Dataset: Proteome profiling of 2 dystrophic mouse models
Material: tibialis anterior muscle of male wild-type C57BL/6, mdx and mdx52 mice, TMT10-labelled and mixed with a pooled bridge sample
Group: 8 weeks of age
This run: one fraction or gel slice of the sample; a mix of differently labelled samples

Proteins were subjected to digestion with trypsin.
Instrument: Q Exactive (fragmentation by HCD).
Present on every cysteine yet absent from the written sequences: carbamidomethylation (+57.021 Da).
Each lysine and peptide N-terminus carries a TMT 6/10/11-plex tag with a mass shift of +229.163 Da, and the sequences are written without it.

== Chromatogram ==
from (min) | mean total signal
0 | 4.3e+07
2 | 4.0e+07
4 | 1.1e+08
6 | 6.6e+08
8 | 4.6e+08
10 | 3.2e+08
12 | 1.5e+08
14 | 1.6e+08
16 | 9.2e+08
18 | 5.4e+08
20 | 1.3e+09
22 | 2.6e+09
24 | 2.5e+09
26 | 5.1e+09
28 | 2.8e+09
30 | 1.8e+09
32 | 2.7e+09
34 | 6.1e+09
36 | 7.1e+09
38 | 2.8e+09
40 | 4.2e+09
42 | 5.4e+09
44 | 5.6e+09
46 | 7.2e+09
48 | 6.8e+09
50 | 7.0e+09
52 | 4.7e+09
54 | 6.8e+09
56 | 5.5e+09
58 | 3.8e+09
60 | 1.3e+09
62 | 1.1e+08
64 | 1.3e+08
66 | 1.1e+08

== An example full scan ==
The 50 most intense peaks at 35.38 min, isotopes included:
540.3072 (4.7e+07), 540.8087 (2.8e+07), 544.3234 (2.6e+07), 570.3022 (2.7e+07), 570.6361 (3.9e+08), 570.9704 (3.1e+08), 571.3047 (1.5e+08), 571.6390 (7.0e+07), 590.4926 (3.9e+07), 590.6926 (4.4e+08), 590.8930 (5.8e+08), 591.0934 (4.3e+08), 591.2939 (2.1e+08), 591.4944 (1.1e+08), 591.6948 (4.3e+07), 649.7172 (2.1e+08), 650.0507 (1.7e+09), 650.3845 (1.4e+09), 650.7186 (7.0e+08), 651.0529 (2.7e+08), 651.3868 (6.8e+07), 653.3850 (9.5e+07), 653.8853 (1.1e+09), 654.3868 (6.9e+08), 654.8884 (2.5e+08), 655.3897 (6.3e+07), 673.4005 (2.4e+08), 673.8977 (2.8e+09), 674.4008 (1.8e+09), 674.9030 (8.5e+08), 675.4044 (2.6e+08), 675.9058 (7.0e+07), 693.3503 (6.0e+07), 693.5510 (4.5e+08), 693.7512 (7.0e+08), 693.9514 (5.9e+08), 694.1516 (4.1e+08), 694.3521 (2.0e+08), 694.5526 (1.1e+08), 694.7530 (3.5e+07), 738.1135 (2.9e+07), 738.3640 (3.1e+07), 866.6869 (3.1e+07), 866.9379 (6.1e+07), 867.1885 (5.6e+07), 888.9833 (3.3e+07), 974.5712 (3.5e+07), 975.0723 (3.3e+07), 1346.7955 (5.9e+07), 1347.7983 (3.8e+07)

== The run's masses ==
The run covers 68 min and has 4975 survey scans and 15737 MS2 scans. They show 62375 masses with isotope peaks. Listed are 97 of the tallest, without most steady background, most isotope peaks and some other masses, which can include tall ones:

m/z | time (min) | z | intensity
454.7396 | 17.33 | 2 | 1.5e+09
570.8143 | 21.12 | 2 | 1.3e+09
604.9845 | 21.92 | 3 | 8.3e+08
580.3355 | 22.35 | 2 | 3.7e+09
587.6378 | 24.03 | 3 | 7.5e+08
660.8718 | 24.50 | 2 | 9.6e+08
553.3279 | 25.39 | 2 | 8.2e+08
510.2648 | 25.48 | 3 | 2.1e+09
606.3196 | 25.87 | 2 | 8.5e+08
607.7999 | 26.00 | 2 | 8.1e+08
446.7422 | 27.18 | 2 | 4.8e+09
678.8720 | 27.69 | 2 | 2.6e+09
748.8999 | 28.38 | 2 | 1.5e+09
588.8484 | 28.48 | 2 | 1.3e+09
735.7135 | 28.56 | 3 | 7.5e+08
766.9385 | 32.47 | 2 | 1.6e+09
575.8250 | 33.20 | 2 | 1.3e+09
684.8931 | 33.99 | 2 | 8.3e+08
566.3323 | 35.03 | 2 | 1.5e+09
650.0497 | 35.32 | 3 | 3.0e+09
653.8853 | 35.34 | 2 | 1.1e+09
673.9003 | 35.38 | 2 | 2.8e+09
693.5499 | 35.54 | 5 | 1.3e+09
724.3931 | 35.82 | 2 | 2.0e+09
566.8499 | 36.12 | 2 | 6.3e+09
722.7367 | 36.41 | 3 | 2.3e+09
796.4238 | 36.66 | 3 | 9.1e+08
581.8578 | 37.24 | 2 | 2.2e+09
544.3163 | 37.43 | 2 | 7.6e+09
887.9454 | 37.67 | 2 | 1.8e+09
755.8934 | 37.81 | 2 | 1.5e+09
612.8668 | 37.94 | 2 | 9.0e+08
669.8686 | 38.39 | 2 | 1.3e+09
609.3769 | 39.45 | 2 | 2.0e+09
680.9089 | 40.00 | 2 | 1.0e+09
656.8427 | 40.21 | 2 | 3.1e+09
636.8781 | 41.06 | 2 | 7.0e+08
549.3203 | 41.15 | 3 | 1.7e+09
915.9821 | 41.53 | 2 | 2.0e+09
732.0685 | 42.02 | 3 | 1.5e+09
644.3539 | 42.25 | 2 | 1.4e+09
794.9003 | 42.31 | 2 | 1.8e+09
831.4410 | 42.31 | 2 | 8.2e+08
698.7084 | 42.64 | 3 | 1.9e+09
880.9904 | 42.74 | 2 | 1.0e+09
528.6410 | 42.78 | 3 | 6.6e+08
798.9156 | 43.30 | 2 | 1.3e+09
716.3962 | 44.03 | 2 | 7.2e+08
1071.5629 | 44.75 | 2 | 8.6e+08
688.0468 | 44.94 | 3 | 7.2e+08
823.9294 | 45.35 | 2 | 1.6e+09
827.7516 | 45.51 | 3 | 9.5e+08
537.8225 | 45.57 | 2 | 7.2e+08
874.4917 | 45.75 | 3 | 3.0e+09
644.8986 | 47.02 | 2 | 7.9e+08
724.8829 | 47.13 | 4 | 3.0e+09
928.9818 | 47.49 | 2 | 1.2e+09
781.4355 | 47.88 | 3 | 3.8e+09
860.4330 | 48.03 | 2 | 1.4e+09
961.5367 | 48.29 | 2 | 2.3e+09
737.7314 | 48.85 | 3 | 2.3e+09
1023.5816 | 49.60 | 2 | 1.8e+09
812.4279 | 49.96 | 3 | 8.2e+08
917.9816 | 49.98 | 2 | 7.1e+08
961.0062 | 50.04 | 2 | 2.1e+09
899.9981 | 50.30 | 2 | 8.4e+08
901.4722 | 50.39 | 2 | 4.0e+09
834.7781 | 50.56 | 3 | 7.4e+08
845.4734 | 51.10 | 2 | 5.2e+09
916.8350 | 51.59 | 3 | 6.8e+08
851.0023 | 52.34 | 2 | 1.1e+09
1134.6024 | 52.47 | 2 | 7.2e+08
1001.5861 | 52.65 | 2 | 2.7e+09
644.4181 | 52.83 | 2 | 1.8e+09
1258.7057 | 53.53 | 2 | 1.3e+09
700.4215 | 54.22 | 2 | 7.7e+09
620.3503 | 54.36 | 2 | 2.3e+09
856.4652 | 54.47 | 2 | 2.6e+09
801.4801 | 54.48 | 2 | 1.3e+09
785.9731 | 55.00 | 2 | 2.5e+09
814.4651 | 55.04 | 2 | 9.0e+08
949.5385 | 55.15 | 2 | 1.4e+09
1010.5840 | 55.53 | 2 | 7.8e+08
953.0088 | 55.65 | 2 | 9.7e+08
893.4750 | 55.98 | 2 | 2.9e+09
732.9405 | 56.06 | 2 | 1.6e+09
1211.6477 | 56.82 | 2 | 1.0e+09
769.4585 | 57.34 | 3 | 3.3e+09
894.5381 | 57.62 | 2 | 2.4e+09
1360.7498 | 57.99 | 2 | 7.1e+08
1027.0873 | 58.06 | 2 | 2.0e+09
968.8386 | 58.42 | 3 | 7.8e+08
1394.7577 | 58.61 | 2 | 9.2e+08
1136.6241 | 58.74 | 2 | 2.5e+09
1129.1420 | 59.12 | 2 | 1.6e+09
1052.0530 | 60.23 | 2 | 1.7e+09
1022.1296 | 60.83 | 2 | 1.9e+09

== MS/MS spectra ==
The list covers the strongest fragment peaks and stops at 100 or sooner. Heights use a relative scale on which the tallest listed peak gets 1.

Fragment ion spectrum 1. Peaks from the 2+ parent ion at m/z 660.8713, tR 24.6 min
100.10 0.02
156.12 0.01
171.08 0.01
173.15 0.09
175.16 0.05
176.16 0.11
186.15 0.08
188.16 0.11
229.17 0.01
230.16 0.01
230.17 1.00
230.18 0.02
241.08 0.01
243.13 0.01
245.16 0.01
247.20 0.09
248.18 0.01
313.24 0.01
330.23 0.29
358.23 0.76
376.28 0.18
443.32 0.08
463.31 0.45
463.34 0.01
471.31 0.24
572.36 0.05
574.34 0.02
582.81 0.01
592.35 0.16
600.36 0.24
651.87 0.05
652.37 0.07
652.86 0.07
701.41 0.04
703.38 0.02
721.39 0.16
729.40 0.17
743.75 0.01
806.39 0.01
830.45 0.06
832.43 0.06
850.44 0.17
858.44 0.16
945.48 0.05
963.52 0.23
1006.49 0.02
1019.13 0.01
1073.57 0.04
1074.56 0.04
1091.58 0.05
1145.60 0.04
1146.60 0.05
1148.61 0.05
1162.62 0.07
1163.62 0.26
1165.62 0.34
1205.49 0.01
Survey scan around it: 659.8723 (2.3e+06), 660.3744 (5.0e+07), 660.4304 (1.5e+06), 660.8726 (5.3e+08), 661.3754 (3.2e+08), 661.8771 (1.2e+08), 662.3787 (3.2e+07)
Candidate sequences:
1. QLEEESK [very likely]
Labelled peaks: 230.17 cleaved tag | 358.23 b1+ | 463.31 y2+ | 330.23 a1+ | 471.31 b2+ | 600.36 b3+ | 963.52 y6+ | 376.28 y1+ | 850.44 y5+ | 729.40 b4+ | 592.35 y3+ | 858.44 b5+ | 721.39 y4+ | 443.32 a2+ | 652.86 parent-NH3++ iso1 | 652.37 parent-NH3++ | 830.45 a5+ | 832.43 y5-H2O+ | 945.48 b6+ | 572.36 a3+ | 651.87 parent-H2O++ | 701.41 a4+ | 574.34 y3-H2O+ | 703.38 y4-H2O+ | 243.13 internal LE

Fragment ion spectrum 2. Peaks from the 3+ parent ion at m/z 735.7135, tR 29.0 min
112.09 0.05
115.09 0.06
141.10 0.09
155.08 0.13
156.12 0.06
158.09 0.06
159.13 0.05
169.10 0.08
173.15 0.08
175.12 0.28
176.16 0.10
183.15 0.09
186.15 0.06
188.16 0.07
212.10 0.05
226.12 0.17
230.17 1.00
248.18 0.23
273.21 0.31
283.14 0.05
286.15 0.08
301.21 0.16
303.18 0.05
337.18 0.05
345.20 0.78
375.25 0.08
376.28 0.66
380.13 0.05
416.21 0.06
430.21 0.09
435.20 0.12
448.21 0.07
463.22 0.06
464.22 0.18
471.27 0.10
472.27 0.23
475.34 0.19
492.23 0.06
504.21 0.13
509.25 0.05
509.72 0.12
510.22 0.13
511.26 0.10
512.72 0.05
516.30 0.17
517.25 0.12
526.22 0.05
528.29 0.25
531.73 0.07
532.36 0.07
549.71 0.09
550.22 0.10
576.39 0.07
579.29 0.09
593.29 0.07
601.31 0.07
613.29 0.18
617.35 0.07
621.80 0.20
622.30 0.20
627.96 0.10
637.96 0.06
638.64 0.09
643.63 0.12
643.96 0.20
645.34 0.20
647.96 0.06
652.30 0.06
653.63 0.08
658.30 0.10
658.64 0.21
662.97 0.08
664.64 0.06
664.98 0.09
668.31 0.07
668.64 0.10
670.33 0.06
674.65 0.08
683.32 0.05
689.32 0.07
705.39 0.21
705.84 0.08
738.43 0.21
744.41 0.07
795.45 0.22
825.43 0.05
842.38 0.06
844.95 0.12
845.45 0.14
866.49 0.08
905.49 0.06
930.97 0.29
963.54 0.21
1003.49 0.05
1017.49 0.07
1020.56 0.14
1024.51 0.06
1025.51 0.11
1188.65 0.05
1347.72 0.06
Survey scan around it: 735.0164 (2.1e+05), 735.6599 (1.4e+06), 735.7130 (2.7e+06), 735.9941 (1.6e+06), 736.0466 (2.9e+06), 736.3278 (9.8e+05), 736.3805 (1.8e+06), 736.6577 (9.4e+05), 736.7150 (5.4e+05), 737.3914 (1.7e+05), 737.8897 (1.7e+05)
Candidate sequences:
1. N(deam)GDRGETGPAGPAGPIGPAGAR [near certain]
Labelled peaks: 230.17 cleaved tag | 345.20 b1+ | 930.97 y21++ | 175.12 y1+ | 528.29 y6+ | 795.45 y9+ | 738.43 y8+ | 963.54 y11+ | 622.30 b11++ iso1 | 621.80 b11++ | 613.29 b11-NH3++ | 226.12 internal GPA | 1020.56 y12+ | 845.45 y19++ iso1 | 844.95 y19++ | 517.25 b3+ | 511.26 y6-NH3+ | 471.27 y5+ | 430.21 b6++ | 705.84 b13++ | 866.49 y10+ | 286.15 y3-NH3+ | 1017.49 b8+ | 593.29 b10++ | 158.09 y1-NH3+ | 670.33 b12++ | 842.38 b6-NH3+ | 112.09 imm. R-NH3 | 283.14 internal GPAG | 1188.65 y14+ | 337.18 b4++ | 303.18 y3+ | 509.25 b8++

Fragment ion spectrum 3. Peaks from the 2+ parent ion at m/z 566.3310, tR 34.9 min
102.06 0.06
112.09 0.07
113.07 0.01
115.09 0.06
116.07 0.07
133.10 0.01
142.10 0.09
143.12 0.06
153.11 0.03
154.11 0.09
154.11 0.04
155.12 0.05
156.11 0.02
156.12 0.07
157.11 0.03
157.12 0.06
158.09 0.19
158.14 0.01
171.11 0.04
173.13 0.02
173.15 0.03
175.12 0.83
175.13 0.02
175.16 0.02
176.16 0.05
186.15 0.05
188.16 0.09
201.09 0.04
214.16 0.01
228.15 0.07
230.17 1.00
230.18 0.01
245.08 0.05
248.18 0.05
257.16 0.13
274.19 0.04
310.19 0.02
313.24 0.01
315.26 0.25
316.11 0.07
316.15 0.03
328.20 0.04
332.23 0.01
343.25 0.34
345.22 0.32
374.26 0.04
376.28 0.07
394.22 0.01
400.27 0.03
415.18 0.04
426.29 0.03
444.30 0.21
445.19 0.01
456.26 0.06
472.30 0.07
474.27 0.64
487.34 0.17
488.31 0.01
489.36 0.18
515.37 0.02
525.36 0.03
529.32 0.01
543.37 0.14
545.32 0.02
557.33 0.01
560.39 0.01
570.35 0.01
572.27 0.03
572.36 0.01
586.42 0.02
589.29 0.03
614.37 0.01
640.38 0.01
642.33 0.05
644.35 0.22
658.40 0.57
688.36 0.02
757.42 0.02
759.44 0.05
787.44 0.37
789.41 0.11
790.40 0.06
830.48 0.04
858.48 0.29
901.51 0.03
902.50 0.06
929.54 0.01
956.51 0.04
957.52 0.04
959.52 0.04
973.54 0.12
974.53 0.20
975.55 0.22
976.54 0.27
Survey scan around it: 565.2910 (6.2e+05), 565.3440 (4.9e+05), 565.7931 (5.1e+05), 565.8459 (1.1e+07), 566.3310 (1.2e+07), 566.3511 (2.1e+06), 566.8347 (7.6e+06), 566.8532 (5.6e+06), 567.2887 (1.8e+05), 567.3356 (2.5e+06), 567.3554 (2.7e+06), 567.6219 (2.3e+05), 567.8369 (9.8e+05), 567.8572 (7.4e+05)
Candidate sequences:
1. LTVDEAVR [near certain]
Labelled peaks: 230.17 cleaved tag | 175.12 y1+ | 474.27 y4+ | 658.40 b4+ | 787.44 b5+ | 343.25 b1+ | 345.22 y3+ | 858.48 b6+ | 315.26 a1+ | 444.30 b2+ | 158.09 y1-NH3+ | 543.37 b3+ | 257.16 y2-NH3+ | 789.41 y7+ | 112.09 imm. R-NH3 | 316.11 internal DEA | 102.06 imm. E | 143.12 internal AV-CO | 456.26 y4-H2O+ | 759.44 a5+ | 245.08 internal DE | 171.11 internal AV | 830.48 a6+ | 201.09 internal EA | 415.18 internal VDEA | 274.19 y2+ | 328.20 y3-NH3+ | 525.36 b3-H2O+ | 157.11 y1-H2O+ | 316.15 internal TVD | 589.29 y5+ | 426.29 b2-H2O+ | 572.27 y5-NH3+ | 515.37 a3+ | 688.36 y6+ | 445.19 internal TVDE | 557.33 parent-H2O++ | 640.38 b4-H2O+

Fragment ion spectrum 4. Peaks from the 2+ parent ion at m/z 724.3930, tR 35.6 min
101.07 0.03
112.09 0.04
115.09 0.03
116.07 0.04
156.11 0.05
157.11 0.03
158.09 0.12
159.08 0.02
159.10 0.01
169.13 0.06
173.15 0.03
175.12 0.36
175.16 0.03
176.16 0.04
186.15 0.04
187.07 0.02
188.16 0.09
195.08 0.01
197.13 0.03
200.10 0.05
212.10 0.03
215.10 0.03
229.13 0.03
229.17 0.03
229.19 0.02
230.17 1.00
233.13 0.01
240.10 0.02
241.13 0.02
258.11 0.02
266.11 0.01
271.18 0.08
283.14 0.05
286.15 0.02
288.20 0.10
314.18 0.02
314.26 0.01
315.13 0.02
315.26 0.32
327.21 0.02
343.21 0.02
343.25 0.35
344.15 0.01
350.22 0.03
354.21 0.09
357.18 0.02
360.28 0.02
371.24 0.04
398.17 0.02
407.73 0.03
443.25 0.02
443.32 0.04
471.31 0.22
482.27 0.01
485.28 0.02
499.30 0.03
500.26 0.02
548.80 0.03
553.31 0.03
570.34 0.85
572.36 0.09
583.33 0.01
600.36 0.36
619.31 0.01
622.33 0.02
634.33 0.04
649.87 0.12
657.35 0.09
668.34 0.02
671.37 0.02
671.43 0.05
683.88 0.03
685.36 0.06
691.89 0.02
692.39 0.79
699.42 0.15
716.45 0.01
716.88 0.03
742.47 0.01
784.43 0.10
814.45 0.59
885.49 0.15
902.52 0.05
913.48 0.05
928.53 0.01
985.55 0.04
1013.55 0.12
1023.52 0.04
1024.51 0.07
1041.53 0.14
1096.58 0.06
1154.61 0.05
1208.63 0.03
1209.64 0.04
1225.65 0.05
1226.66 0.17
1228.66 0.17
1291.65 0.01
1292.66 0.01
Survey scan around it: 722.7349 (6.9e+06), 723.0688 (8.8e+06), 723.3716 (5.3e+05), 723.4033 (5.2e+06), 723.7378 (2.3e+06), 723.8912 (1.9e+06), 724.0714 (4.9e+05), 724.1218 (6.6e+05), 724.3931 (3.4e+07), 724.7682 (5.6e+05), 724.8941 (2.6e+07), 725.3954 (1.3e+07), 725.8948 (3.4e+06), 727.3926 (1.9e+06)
Candidate sequences:
1. IQEVDAQM(ox)LR [near certain]
Labelled peaks: 230.17 cleaved tag | 570.34 y5-CH4SO+ | 692.39 parent-CH4SO++ | 814.45 b5+ | 600.36 b3+ | 175.12 y1+ | 343.25 b1+ | 315.26 a1+ | 471.31 b2+ | 885.49 b6+ | 699.42 b4+ | 1041.53 y9-CH4SO+ | 1013.55 b7+ | 158.09 y1-NH3+ | 784.43 y7-CH4SO+ | 288.20 y2+ | 572.36 a3+ | 271.18 y2-NH3+ | 1096.58 b8-CH4SO+ | 685.36 y6-CH4SO+ | 913.48 y8-CH4SO+ | 671.43 a4+ | 634.33 y5+ | 112.09 imm. R-NH3 | 985.55 a7+ | 371.24 y3-CH4SO+ | 443.32 a2+ | 101.07 imm. Q | 157.11 y1-H2O+ | 499.30 y4-CH4SO+ | 357.18 internal QEV | 315.13 internal DAQ | 583.33 b3-NH3+ | 344.15 internal EVD

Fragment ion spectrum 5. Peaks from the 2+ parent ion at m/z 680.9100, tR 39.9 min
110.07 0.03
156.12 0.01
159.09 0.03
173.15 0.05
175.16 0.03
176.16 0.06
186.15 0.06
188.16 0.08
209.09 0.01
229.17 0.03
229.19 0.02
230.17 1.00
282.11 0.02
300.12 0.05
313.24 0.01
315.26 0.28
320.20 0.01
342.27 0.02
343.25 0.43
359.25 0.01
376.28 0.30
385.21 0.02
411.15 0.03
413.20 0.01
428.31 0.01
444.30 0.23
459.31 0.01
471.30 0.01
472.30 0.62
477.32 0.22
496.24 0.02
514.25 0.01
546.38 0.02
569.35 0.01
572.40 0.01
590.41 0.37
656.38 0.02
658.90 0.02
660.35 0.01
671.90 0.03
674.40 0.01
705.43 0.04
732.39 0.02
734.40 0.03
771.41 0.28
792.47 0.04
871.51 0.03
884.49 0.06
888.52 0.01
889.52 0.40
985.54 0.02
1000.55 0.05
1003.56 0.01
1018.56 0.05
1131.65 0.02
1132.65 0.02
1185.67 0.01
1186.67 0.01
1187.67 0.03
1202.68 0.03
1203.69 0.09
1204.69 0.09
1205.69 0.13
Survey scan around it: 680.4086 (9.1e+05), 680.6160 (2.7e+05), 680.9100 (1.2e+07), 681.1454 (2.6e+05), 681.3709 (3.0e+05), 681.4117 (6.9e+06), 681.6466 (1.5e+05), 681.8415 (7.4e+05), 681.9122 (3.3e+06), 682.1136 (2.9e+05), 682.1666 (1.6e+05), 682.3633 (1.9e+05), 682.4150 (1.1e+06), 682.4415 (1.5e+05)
Candidate sequences:
1. LEPSDITK [near certain]
Labelled peaks: 230.17 cleaved tag | 472.30 b2+ | 343.25 b1+ | 889.52 y6+ | 590.41 y3+ | 376.28 y1+ | 771.41 b5+ | 315.26 a1+ | 444.30 a2+ | 477.32 y2+ | 884.49 b6+ | 1018.56 y7+ | 300.12 internal PSD | 1000.55 y7-H2O+ | 705.43 y4+ | 792.47 y5+ | 671.90 parent-H2O++ | 871.51 y6-H2O+ | 656.38 b4+ | 282.11 internal PSD-H2O | 985.54 b7+ | 413.20 internal PSDI | 459.31 y2-H2O+ | 359.25 y1-NH3+ | 572.40 y3-H2O+ | 514.25 internal PSDIT | 569.35 b3+

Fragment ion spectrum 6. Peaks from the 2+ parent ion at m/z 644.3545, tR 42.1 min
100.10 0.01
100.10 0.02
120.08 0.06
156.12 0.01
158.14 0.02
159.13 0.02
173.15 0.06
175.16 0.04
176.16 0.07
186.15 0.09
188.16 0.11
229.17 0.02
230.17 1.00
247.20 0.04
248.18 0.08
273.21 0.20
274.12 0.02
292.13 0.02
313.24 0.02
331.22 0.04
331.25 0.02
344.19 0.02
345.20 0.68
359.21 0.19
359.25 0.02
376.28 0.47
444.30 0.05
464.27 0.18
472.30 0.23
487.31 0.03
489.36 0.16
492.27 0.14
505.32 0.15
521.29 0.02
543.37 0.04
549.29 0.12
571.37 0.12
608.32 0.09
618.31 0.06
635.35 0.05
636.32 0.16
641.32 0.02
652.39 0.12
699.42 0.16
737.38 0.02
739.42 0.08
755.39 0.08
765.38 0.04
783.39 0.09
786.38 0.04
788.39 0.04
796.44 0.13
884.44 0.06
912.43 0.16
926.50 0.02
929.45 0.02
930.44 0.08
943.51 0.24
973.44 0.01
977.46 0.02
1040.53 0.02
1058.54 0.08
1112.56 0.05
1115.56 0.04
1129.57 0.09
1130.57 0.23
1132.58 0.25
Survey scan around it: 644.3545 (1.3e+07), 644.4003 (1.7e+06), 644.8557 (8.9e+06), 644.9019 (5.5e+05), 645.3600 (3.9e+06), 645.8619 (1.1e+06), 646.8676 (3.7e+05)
Candidate sequences:
1. DFGSFEK [near certain]
Labelled peaks: 230.17 cleaved tag | 345.20 b1+ | 376.28 y1+ | 943.51 y6+ | 464.27 a2+ | 912.43 b6+ | 636.32 b4+ | 505.32 y2+ | 492.27 b2+ | 796.44 y5+ | 652.39 y3+ | 549.29 b3+ | 783.39 b5+ | 608.32 a4+ | 755.39 a5+ | 739.42 y4+ | 884.44 a6+ | 120.08 imm. F | 618.31 b4-H2O+ | 635.35 parent-H2O++ | 765.38 b5-H2O+ | 487.31 y2-H2O+ | 359.25 y1-NH3+ | 292.13 internal FGS | 274.12 internal FGS-H2O | 521.29 a3+

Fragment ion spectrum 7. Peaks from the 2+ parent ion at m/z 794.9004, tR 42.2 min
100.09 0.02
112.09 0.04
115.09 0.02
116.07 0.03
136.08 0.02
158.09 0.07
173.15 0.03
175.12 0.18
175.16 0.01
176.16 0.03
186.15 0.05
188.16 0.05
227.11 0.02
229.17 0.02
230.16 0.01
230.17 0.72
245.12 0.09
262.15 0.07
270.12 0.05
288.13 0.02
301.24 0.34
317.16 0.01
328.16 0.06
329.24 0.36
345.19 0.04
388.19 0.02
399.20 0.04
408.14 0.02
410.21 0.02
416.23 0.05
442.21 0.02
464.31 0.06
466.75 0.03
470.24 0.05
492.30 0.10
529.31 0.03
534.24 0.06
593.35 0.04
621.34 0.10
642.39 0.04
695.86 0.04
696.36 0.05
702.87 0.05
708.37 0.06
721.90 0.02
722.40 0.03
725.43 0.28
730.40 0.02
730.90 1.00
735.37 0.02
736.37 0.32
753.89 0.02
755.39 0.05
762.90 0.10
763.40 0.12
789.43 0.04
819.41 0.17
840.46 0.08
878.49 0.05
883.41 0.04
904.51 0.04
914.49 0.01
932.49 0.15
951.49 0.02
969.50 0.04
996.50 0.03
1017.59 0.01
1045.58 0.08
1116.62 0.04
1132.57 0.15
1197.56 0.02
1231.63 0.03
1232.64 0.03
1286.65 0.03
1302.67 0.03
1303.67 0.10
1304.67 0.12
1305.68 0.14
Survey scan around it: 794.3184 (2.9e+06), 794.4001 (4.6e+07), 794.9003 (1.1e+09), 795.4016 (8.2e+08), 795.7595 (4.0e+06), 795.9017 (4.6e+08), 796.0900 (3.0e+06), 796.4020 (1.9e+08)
Candidate sequences:
1. VYEDM(ox)ILAM(ox)SR [near certain]
Labelled peaks: 230.17 cleaved tag | 329.24 b1+ | 301.24 a1+ | 736.37 b4+ | 175.12 y1+ | 819.41 b5-CH4SO+ | 932.49 b6-CH4SO+ | 763.40 parent-CH4SO++ iso1 | 621.34 b3+ | 762.90 parent-CH4SO++ | 492.30 b2+ | 245.12 y2-NH3+ | 1045.58 b7-CH4SO+ | 262.15 y2+ | 158.09 y1-NH3+ | 708.37 a4+ | 464.31 a2+ | 416.23 y4-CH4SO+ | 593.35 a3+ | 883.41 b5+ | 112.09 imm. R-NH3 | 345.19 y6-NH3++ | 789.43 y7-CH4SO+ | 642.39 y6-CH4SO+ | 1116.62 b8-CH4SO+ | 529.31 y5-CH4SO+ | 996.50 b6+ | 136.08 imm. Y | 408.14 internal YED

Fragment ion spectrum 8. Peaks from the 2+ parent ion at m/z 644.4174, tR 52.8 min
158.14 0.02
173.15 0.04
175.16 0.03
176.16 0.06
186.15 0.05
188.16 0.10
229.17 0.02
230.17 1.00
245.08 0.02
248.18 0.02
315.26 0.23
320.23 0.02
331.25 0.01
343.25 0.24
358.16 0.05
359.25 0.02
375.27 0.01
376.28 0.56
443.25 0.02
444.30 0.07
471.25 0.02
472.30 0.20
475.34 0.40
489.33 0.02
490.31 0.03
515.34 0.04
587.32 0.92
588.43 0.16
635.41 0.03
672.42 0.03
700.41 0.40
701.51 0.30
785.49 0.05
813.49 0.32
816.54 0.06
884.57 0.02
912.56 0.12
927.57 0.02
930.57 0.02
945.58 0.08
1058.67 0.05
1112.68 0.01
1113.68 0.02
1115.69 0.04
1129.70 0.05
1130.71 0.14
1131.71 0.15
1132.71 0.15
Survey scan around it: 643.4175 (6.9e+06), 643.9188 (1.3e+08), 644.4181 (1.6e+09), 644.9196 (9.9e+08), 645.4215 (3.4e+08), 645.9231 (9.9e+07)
Candidate sequences:
1. LEDLIVK [near certain]
Labelled peaks: 230.17 cleaved tag | 587.32 b3+ | 376.28 y1+ | 475.34 y2+ | 700.41 b4+ | 813.49 b5+ | 701.51 y4+ | 343.25 b1+ | 315.26 a1+ | 472.30 b2+ | 588.43 y3+ | 912.56 b6+ | 945.58 y6+ | 444.30 a2+ | 816.54 y5+ | 358.16 internal EDL | 785.49 a5+ | 635.41 parent-H2O++ | 672.42 a4+ | 359.25 y1-NH3+ | 471.25 internal EDLI | 884.57 a6+ | 927.57 y6-H2O+ | 245.08 internal ED

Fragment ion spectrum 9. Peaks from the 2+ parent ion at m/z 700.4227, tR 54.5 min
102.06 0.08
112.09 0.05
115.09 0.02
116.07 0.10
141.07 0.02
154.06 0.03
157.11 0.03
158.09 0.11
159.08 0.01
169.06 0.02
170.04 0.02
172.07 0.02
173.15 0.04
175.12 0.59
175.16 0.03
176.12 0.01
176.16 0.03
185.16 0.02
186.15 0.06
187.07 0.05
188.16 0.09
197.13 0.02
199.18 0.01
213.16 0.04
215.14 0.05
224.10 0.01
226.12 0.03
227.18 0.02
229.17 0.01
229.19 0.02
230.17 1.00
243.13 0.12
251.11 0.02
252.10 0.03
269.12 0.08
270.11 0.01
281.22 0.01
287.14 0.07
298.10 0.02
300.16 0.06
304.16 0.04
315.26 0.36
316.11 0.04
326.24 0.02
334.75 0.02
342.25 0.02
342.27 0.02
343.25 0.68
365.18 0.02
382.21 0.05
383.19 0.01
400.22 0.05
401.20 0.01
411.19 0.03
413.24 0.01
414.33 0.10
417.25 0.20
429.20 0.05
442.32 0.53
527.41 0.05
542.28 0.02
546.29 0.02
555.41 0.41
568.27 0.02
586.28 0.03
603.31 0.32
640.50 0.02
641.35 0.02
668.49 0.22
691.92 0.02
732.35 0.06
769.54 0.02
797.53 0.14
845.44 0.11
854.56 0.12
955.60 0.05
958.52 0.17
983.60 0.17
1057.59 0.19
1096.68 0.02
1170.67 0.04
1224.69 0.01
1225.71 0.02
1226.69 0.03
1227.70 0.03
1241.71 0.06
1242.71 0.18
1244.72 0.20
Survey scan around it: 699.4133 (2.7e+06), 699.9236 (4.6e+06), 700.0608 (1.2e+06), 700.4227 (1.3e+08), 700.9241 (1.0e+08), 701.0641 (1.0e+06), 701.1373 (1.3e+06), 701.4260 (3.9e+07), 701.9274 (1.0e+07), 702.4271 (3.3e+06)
Candidate sequences:
1. LVILEGELER [near certain]
Labelled peaks: 230.17 cleaved tag | 343.25 b1+ | 175.12 y1+ | 442.32 b2+ | 555.41 b3+ | 315.26 a1+ | 603.31 y5+ | 668.49 b4+ | 417.25 y3+ | 1057.59 y9+ | 983.60 b7+ | 958.52 y8+ | 797.53 b5+ | 854.56 b6+ | 243.13 internal LE | 845.44 y7+ | 158.09 y1-NH3+ | 414.33 a2+ | 102.06 imm. E | 287.14 y2-NH3+ | 732.35 y6+ | 300.16 internal LEG | 215.14 internal LE-CO | 400.22 y3-NH3+ | 112.09 imm. R-NH3 | 187.07 internal EG | 955.60 a7+ | 527.41 a3+ | 429.20 internal LEGE | 304.16 y2+ | 213.16 internal VI | 316.11 internal EGE | 157.11 y1-H2O+ | 586.28 y5-NH3+ | 1096.68 b8+ | 769.54 a5+ | 298.10 internal EGE-H2O | 169.06 internal EG-H2O | 227.18 internal IL | 185.16 internal VI-CO | 326.24 internal VIL | 640.50 a4+ | 546.29 y4+ | 159.08 internal EG-CO | 413.24 internal ILEG | 199.18 internal IL-CO

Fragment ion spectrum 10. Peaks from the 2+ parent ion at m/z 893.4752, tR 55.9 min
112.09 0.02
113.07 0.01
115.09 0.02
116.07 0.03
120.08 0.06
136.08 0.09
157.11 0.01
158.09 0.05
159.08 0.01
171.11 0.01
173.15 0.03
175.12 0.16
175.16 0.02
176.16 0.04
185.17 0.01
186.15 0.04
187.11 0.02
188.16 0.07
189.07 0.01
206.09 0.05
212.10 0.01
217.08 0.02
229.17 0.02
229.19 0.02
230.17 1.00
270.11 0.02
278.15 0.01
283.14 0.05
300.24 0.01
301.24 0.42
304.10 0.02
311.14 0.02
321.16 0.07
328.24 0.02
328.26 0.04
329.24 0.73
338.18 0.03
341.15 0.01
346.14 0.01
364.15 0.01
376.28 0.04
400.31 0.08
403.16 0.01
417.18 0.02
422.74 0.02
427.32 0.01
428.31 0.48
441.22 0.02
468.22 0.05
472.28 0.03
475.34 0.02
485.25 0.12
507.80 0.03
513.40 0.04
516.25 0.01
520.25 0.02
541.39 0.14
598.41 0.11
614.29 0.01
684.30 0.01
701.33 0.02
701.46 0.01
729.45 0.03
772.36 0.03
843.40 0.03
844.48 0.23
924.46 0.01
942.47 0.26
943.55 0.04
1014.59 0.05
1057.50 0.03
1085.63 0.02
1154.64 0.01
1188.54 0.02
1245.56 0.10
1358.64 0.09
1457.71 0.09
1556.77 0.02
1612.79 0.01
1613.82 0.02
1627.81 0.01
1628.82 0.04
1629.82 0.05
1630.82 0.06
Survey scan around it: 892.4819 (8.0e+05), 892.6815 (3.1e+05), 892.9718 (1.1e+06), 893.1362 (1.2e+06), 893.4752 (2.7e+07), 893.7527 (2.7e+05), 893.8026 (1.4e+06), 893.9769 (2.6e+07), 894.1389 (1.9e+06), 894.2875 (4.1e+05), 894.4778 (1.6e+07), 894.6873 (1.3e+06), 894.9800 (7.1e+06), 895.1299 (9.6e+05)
Candidate sequences:
1. VVIGMDVAASEFYR [near certain]
Labelled peaks: 230.17 cleaved tag | 329.24 b1+ | 428.31 b2+ | 301.24 a1+ | 942.47 y8+ | 844.48 b6+ | 175.12 y1+ | 541.39 b3+ | 485.25 y3+ | 598.41 b4+ | 1245.56 y11+ | 1457.71 y13+ | 136.08 imm. Y | 1358.64 y12+ | 400.31 a2+ | 321.16 y2-NH3+ | 120.08 imm. F | 1014.59 b8+ | 158.09 y1-NH3+ | 468.22 y3-NH3+ | 283.14 internal FY-CO | 513.40 a3+ | 943.55 b7+ | 843.40 y7+ | 729.45 b5+ | 1057.50 y9+ | 772.36 y6+ | 338.18 y2+ | 304.10 internal GMD | 112.09 imm. R-NH3 | 701.33 y5+ | 417.18 internal IGMD | 217.08 internal SE | 1085.63 b9+ | 311.14 internal FY | 1188.54 y10+ | 614.29 y4+ | 403.16 internal GMDV | 701.46 a5+ | 364.15 internal SEF | 189.07 internal GM | 159.08 internal AS | 924.46 y8-H2O+ | 346.14 internal SEF-H2O | 684.30 y5-NH3+ | 157.11 y1-H2O+ | 171.11 internal IG | 1154.64 b10-H2O+

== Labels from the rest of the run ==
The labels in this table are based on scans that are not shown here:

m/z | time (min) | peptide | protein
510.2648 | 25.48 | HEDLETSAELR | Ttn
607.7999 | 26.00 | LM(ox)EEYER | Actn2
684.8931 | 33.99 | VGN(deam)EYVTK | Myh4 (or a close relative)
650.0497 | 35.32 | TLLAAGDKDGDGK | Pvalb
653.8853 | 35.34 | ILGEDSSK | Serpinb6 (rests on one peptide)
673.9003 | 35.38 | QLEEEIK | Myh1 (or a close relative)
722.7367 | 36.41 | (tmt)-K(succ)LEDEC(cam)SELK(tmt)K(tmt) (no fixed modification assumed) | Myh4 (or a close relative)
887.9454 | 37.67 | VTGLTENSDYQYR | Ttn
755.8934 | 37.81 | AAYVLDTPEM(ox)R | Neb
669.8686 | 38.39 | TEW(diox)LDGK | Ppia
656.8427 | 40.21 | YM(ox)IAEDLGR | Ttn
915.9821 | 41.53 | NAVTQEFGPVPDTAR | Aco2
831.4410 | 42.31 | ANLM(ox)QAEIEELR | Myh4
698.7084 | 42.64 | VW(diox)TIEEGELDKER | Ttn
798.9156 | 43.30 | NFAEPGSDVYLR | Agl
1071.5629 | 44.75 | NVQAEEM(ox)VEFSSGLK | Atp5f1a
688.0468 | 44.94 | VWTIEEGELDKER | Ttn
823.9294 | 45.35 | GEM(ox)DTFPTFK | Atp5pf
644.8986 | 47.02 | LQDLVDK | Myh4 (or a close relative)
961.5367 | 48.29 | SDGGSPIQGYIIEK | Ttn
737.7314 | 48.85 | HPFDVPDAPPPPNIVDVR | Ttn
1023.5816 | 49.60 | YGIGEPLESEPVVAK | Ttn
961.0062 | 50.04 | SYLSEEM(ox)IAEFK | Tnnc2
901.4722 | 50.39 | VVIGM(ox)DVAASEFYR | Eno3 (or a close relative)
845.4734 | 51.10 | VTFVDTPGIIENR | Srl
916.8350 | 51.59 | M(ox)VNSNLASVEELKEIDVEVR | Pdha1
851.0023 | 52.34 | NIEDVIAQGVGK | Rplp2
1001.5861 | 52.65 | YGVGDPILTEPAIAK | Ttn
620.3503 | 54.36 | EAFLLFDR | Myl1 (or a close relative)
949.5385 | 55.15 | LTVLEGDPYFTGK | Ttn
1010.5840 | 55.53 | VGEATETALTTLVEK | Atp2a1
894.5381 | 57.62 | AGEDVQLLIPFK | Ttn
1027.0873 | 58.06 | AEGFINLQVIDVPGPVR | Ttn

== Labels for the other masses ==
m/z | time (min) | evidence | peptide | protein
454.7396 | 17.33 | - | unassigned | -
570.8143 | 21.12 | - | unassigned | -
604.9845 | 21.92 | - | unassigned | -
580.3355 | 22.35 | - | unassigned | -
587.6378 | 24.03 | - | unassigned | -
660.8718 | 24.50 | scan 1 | QLEEESK | Myh4 (or a close relative)
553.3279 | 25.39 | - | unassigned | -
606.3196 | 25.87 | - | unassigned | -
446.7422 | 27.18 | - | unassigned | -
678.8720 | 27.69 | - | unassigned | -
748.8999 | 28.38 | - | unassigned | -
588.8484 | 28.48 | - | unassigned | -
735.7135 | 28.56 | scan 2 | N(deam)GDRGETGPAGPAGPIGPAGAR | Col1a1
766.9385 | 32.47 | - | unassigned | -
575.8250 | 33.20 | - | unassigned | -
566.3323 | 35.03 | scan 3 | LTVDEAVR | Plec
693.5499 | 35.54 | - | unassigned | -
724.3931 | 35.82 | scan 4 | IQEVDAQM(ox)LR | Uqcrc1
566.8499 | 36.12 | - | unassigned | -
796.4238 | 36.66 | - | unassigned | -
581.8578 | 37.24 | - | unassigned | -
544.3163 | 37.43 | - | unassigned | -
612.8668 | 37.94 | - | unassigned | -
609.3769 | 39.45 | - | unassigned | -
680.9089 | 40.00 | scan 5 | LEPSDITK | Ttn
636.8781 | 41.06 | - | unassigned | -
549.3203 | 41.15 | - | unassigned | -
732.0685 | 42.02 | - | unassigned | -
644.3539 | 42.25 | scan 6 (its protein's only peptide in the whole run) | DFGSFEK | Sod2 (rests on one peptide)
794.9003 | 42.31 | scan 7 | VYEDM(ox)ILAM(ox)SR | Myom2
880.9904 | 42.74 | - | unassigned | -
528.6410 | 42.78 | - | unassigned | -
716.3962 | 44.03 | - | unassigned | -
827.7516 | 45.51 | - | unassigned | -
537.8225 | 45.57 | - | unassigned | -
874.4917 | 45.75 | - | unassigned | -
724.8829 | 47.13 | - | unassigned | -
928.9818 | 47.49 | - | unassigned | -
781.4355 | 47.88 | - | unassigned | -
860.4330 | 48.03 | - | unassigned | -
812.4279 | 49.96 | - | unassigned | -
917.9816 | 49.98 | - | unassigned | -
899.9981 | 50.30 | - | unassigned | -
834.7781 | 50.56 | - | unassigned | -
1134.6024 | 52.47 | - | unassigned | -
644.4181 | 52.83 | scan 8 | LEDLIVK | Acat1
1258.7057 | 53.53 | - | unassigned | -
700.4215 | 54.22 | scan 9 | LVILEGELER | Tpm2
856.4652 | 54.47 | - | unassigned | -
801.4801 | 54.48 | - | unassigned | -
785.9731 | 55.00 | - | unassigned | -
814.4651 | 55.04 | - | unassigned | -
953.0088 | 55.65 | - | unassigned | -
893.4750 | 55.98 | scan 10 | VVIGMDVAASEFYR | Eno3 (or a close relative)
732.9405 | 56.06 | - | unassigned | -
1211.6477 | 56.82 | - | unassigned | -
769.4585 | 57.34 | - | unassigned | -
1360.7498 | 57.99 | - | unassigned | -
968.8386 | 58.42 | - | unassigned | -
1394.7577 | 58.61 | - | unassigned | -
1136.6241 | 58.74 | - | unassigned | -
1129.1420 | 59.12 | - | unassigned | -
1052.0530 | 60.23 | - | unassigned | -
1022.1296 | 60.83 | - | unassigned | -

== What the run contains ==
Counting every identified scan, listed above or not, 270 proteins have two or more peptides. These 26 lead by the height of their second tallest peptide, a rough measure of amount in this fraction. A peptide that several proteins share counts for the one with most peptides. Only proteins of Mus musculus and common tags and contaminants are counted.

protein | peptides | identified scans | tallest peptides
Titin (Ttn, A2ASS6) | 206 | 272 | 3.1e+09 2.7e+09 2.4e+09
Myosin-4 (Myh4, Q5SX39) | 85 | 157 | 2.3e+09 9.6e+08 8.5e+08
Plectin (Plec, Q9QXS1) | 24 | 30 | 1.5e+09 6.6e+08 6.5e+08
Actin, alpha skeletal muscle (Acta1, P68134) | 13 | 24 | 5.5e+08 4.5e+08 4.0e+08
Parvalbumin alpha (Pvalb, P32848) | 4 | 13 | 3.0e+09 4.0e+08 6.4e+07
Myosin-1 (Myh1, Q5SX40) | 26 | 49 | 2.8e+09 3.3e+08 3.1e+08
Nebulin (Neb, A0A571BF58) | 62 | 79 | 1.5e+09 3.2e+08 1.4e+08
Tropomyosin alpha-1 chain (Tpm1, P58771) | 15 | 22 | 3.4e+08 2.5e+08 1.3e+08
Beta-enolase (Eno3, P21550) | 9 | 32 | 4.0e+09 2.4e+08 2.4e+08
Trifunctional enzyme subunit beta, mitochondrial (Hadhb, Q99JY0) | 2 | 3 | 3.1e+08 2.3e+08
UTP--glucose-1-phosphate uridylyltransferase (Ugp2, Q91ZJ5) | 2 | 3 | 3.1e+08 2.1e+08
Aconitate hydratase, mitochondrial (Aco2, Q99KI0) | 10 | 15 | 2.0e+09 2.0e+08 2.5e+07
Myosin light chain 1/3, skeletal muscle isoform (Myl1, P05977) | 10 | 18 | 2.3e+09 1.8e+08 1.5e+08
Sarcoplasmic/endoplasmic reticulum calcium ATPase 1 (Atp2a1, Q8R429) | 19 | 26 | 7.8e+08 1.7e+08 1.4e+08
Glycogen debranching enzyme (Agl, F8VPN4) | 5 | 7 | 1.3e+09 1.7e+08 8.0e+06
Albumin (Alb, P07724) | 10 | 15 | 1.7e+08 1.2e+08 1.1e+08
Troponin T, fast skeletal muscle (Tnnt3, Q9QZ47) | 5 | 7 | 1.1e+08 1.1e+08 1.1e+07
Sarcalumenin (Srl, Q7TQ48) | 6 | 9 | 5.2e+09 9.8e+07 1.4e+07
Cytochrome b-c1 complex subunit 1, mitochondrial (Uqcrc1, Q9CZ13) | 5 | 8 | 2.0e+09 9.7e+07 5.8e+06
Myosin regulatory light chain 11 (Myl11, P97457) | 15 | 25 | 4.4e+08 9.6e+07 8.5e+07
ADP/ATP translocase 1 (Slc25a4, P48962) | 2 | 2 | 1.2e+08 9.0e+07
Troponin C, skeletal muscle (Tnnc2, P20801) | 9 | 19 | 2.1e+09 8.9e+07 5.5e+07
Synaptopodin-2 (Synpo2, Q91YE8) | 2 | 2 | 1.2e+08 8.6e+07
Adenylate kinase isoenzyme 1 (Ak1, Q9R0Y5) | 6 | 9 | 2.6e+08 7.7e+07 1.1e+07
Myomesin 2 (Myom2, Q14BI5) | 12 | 24 | 1.8e+09 7.6e+07 4.6e+07
Serotransferrin (Tf, Q921I1) | 4 | 5 | 8.3e+07 7.5e+07 4.3e+07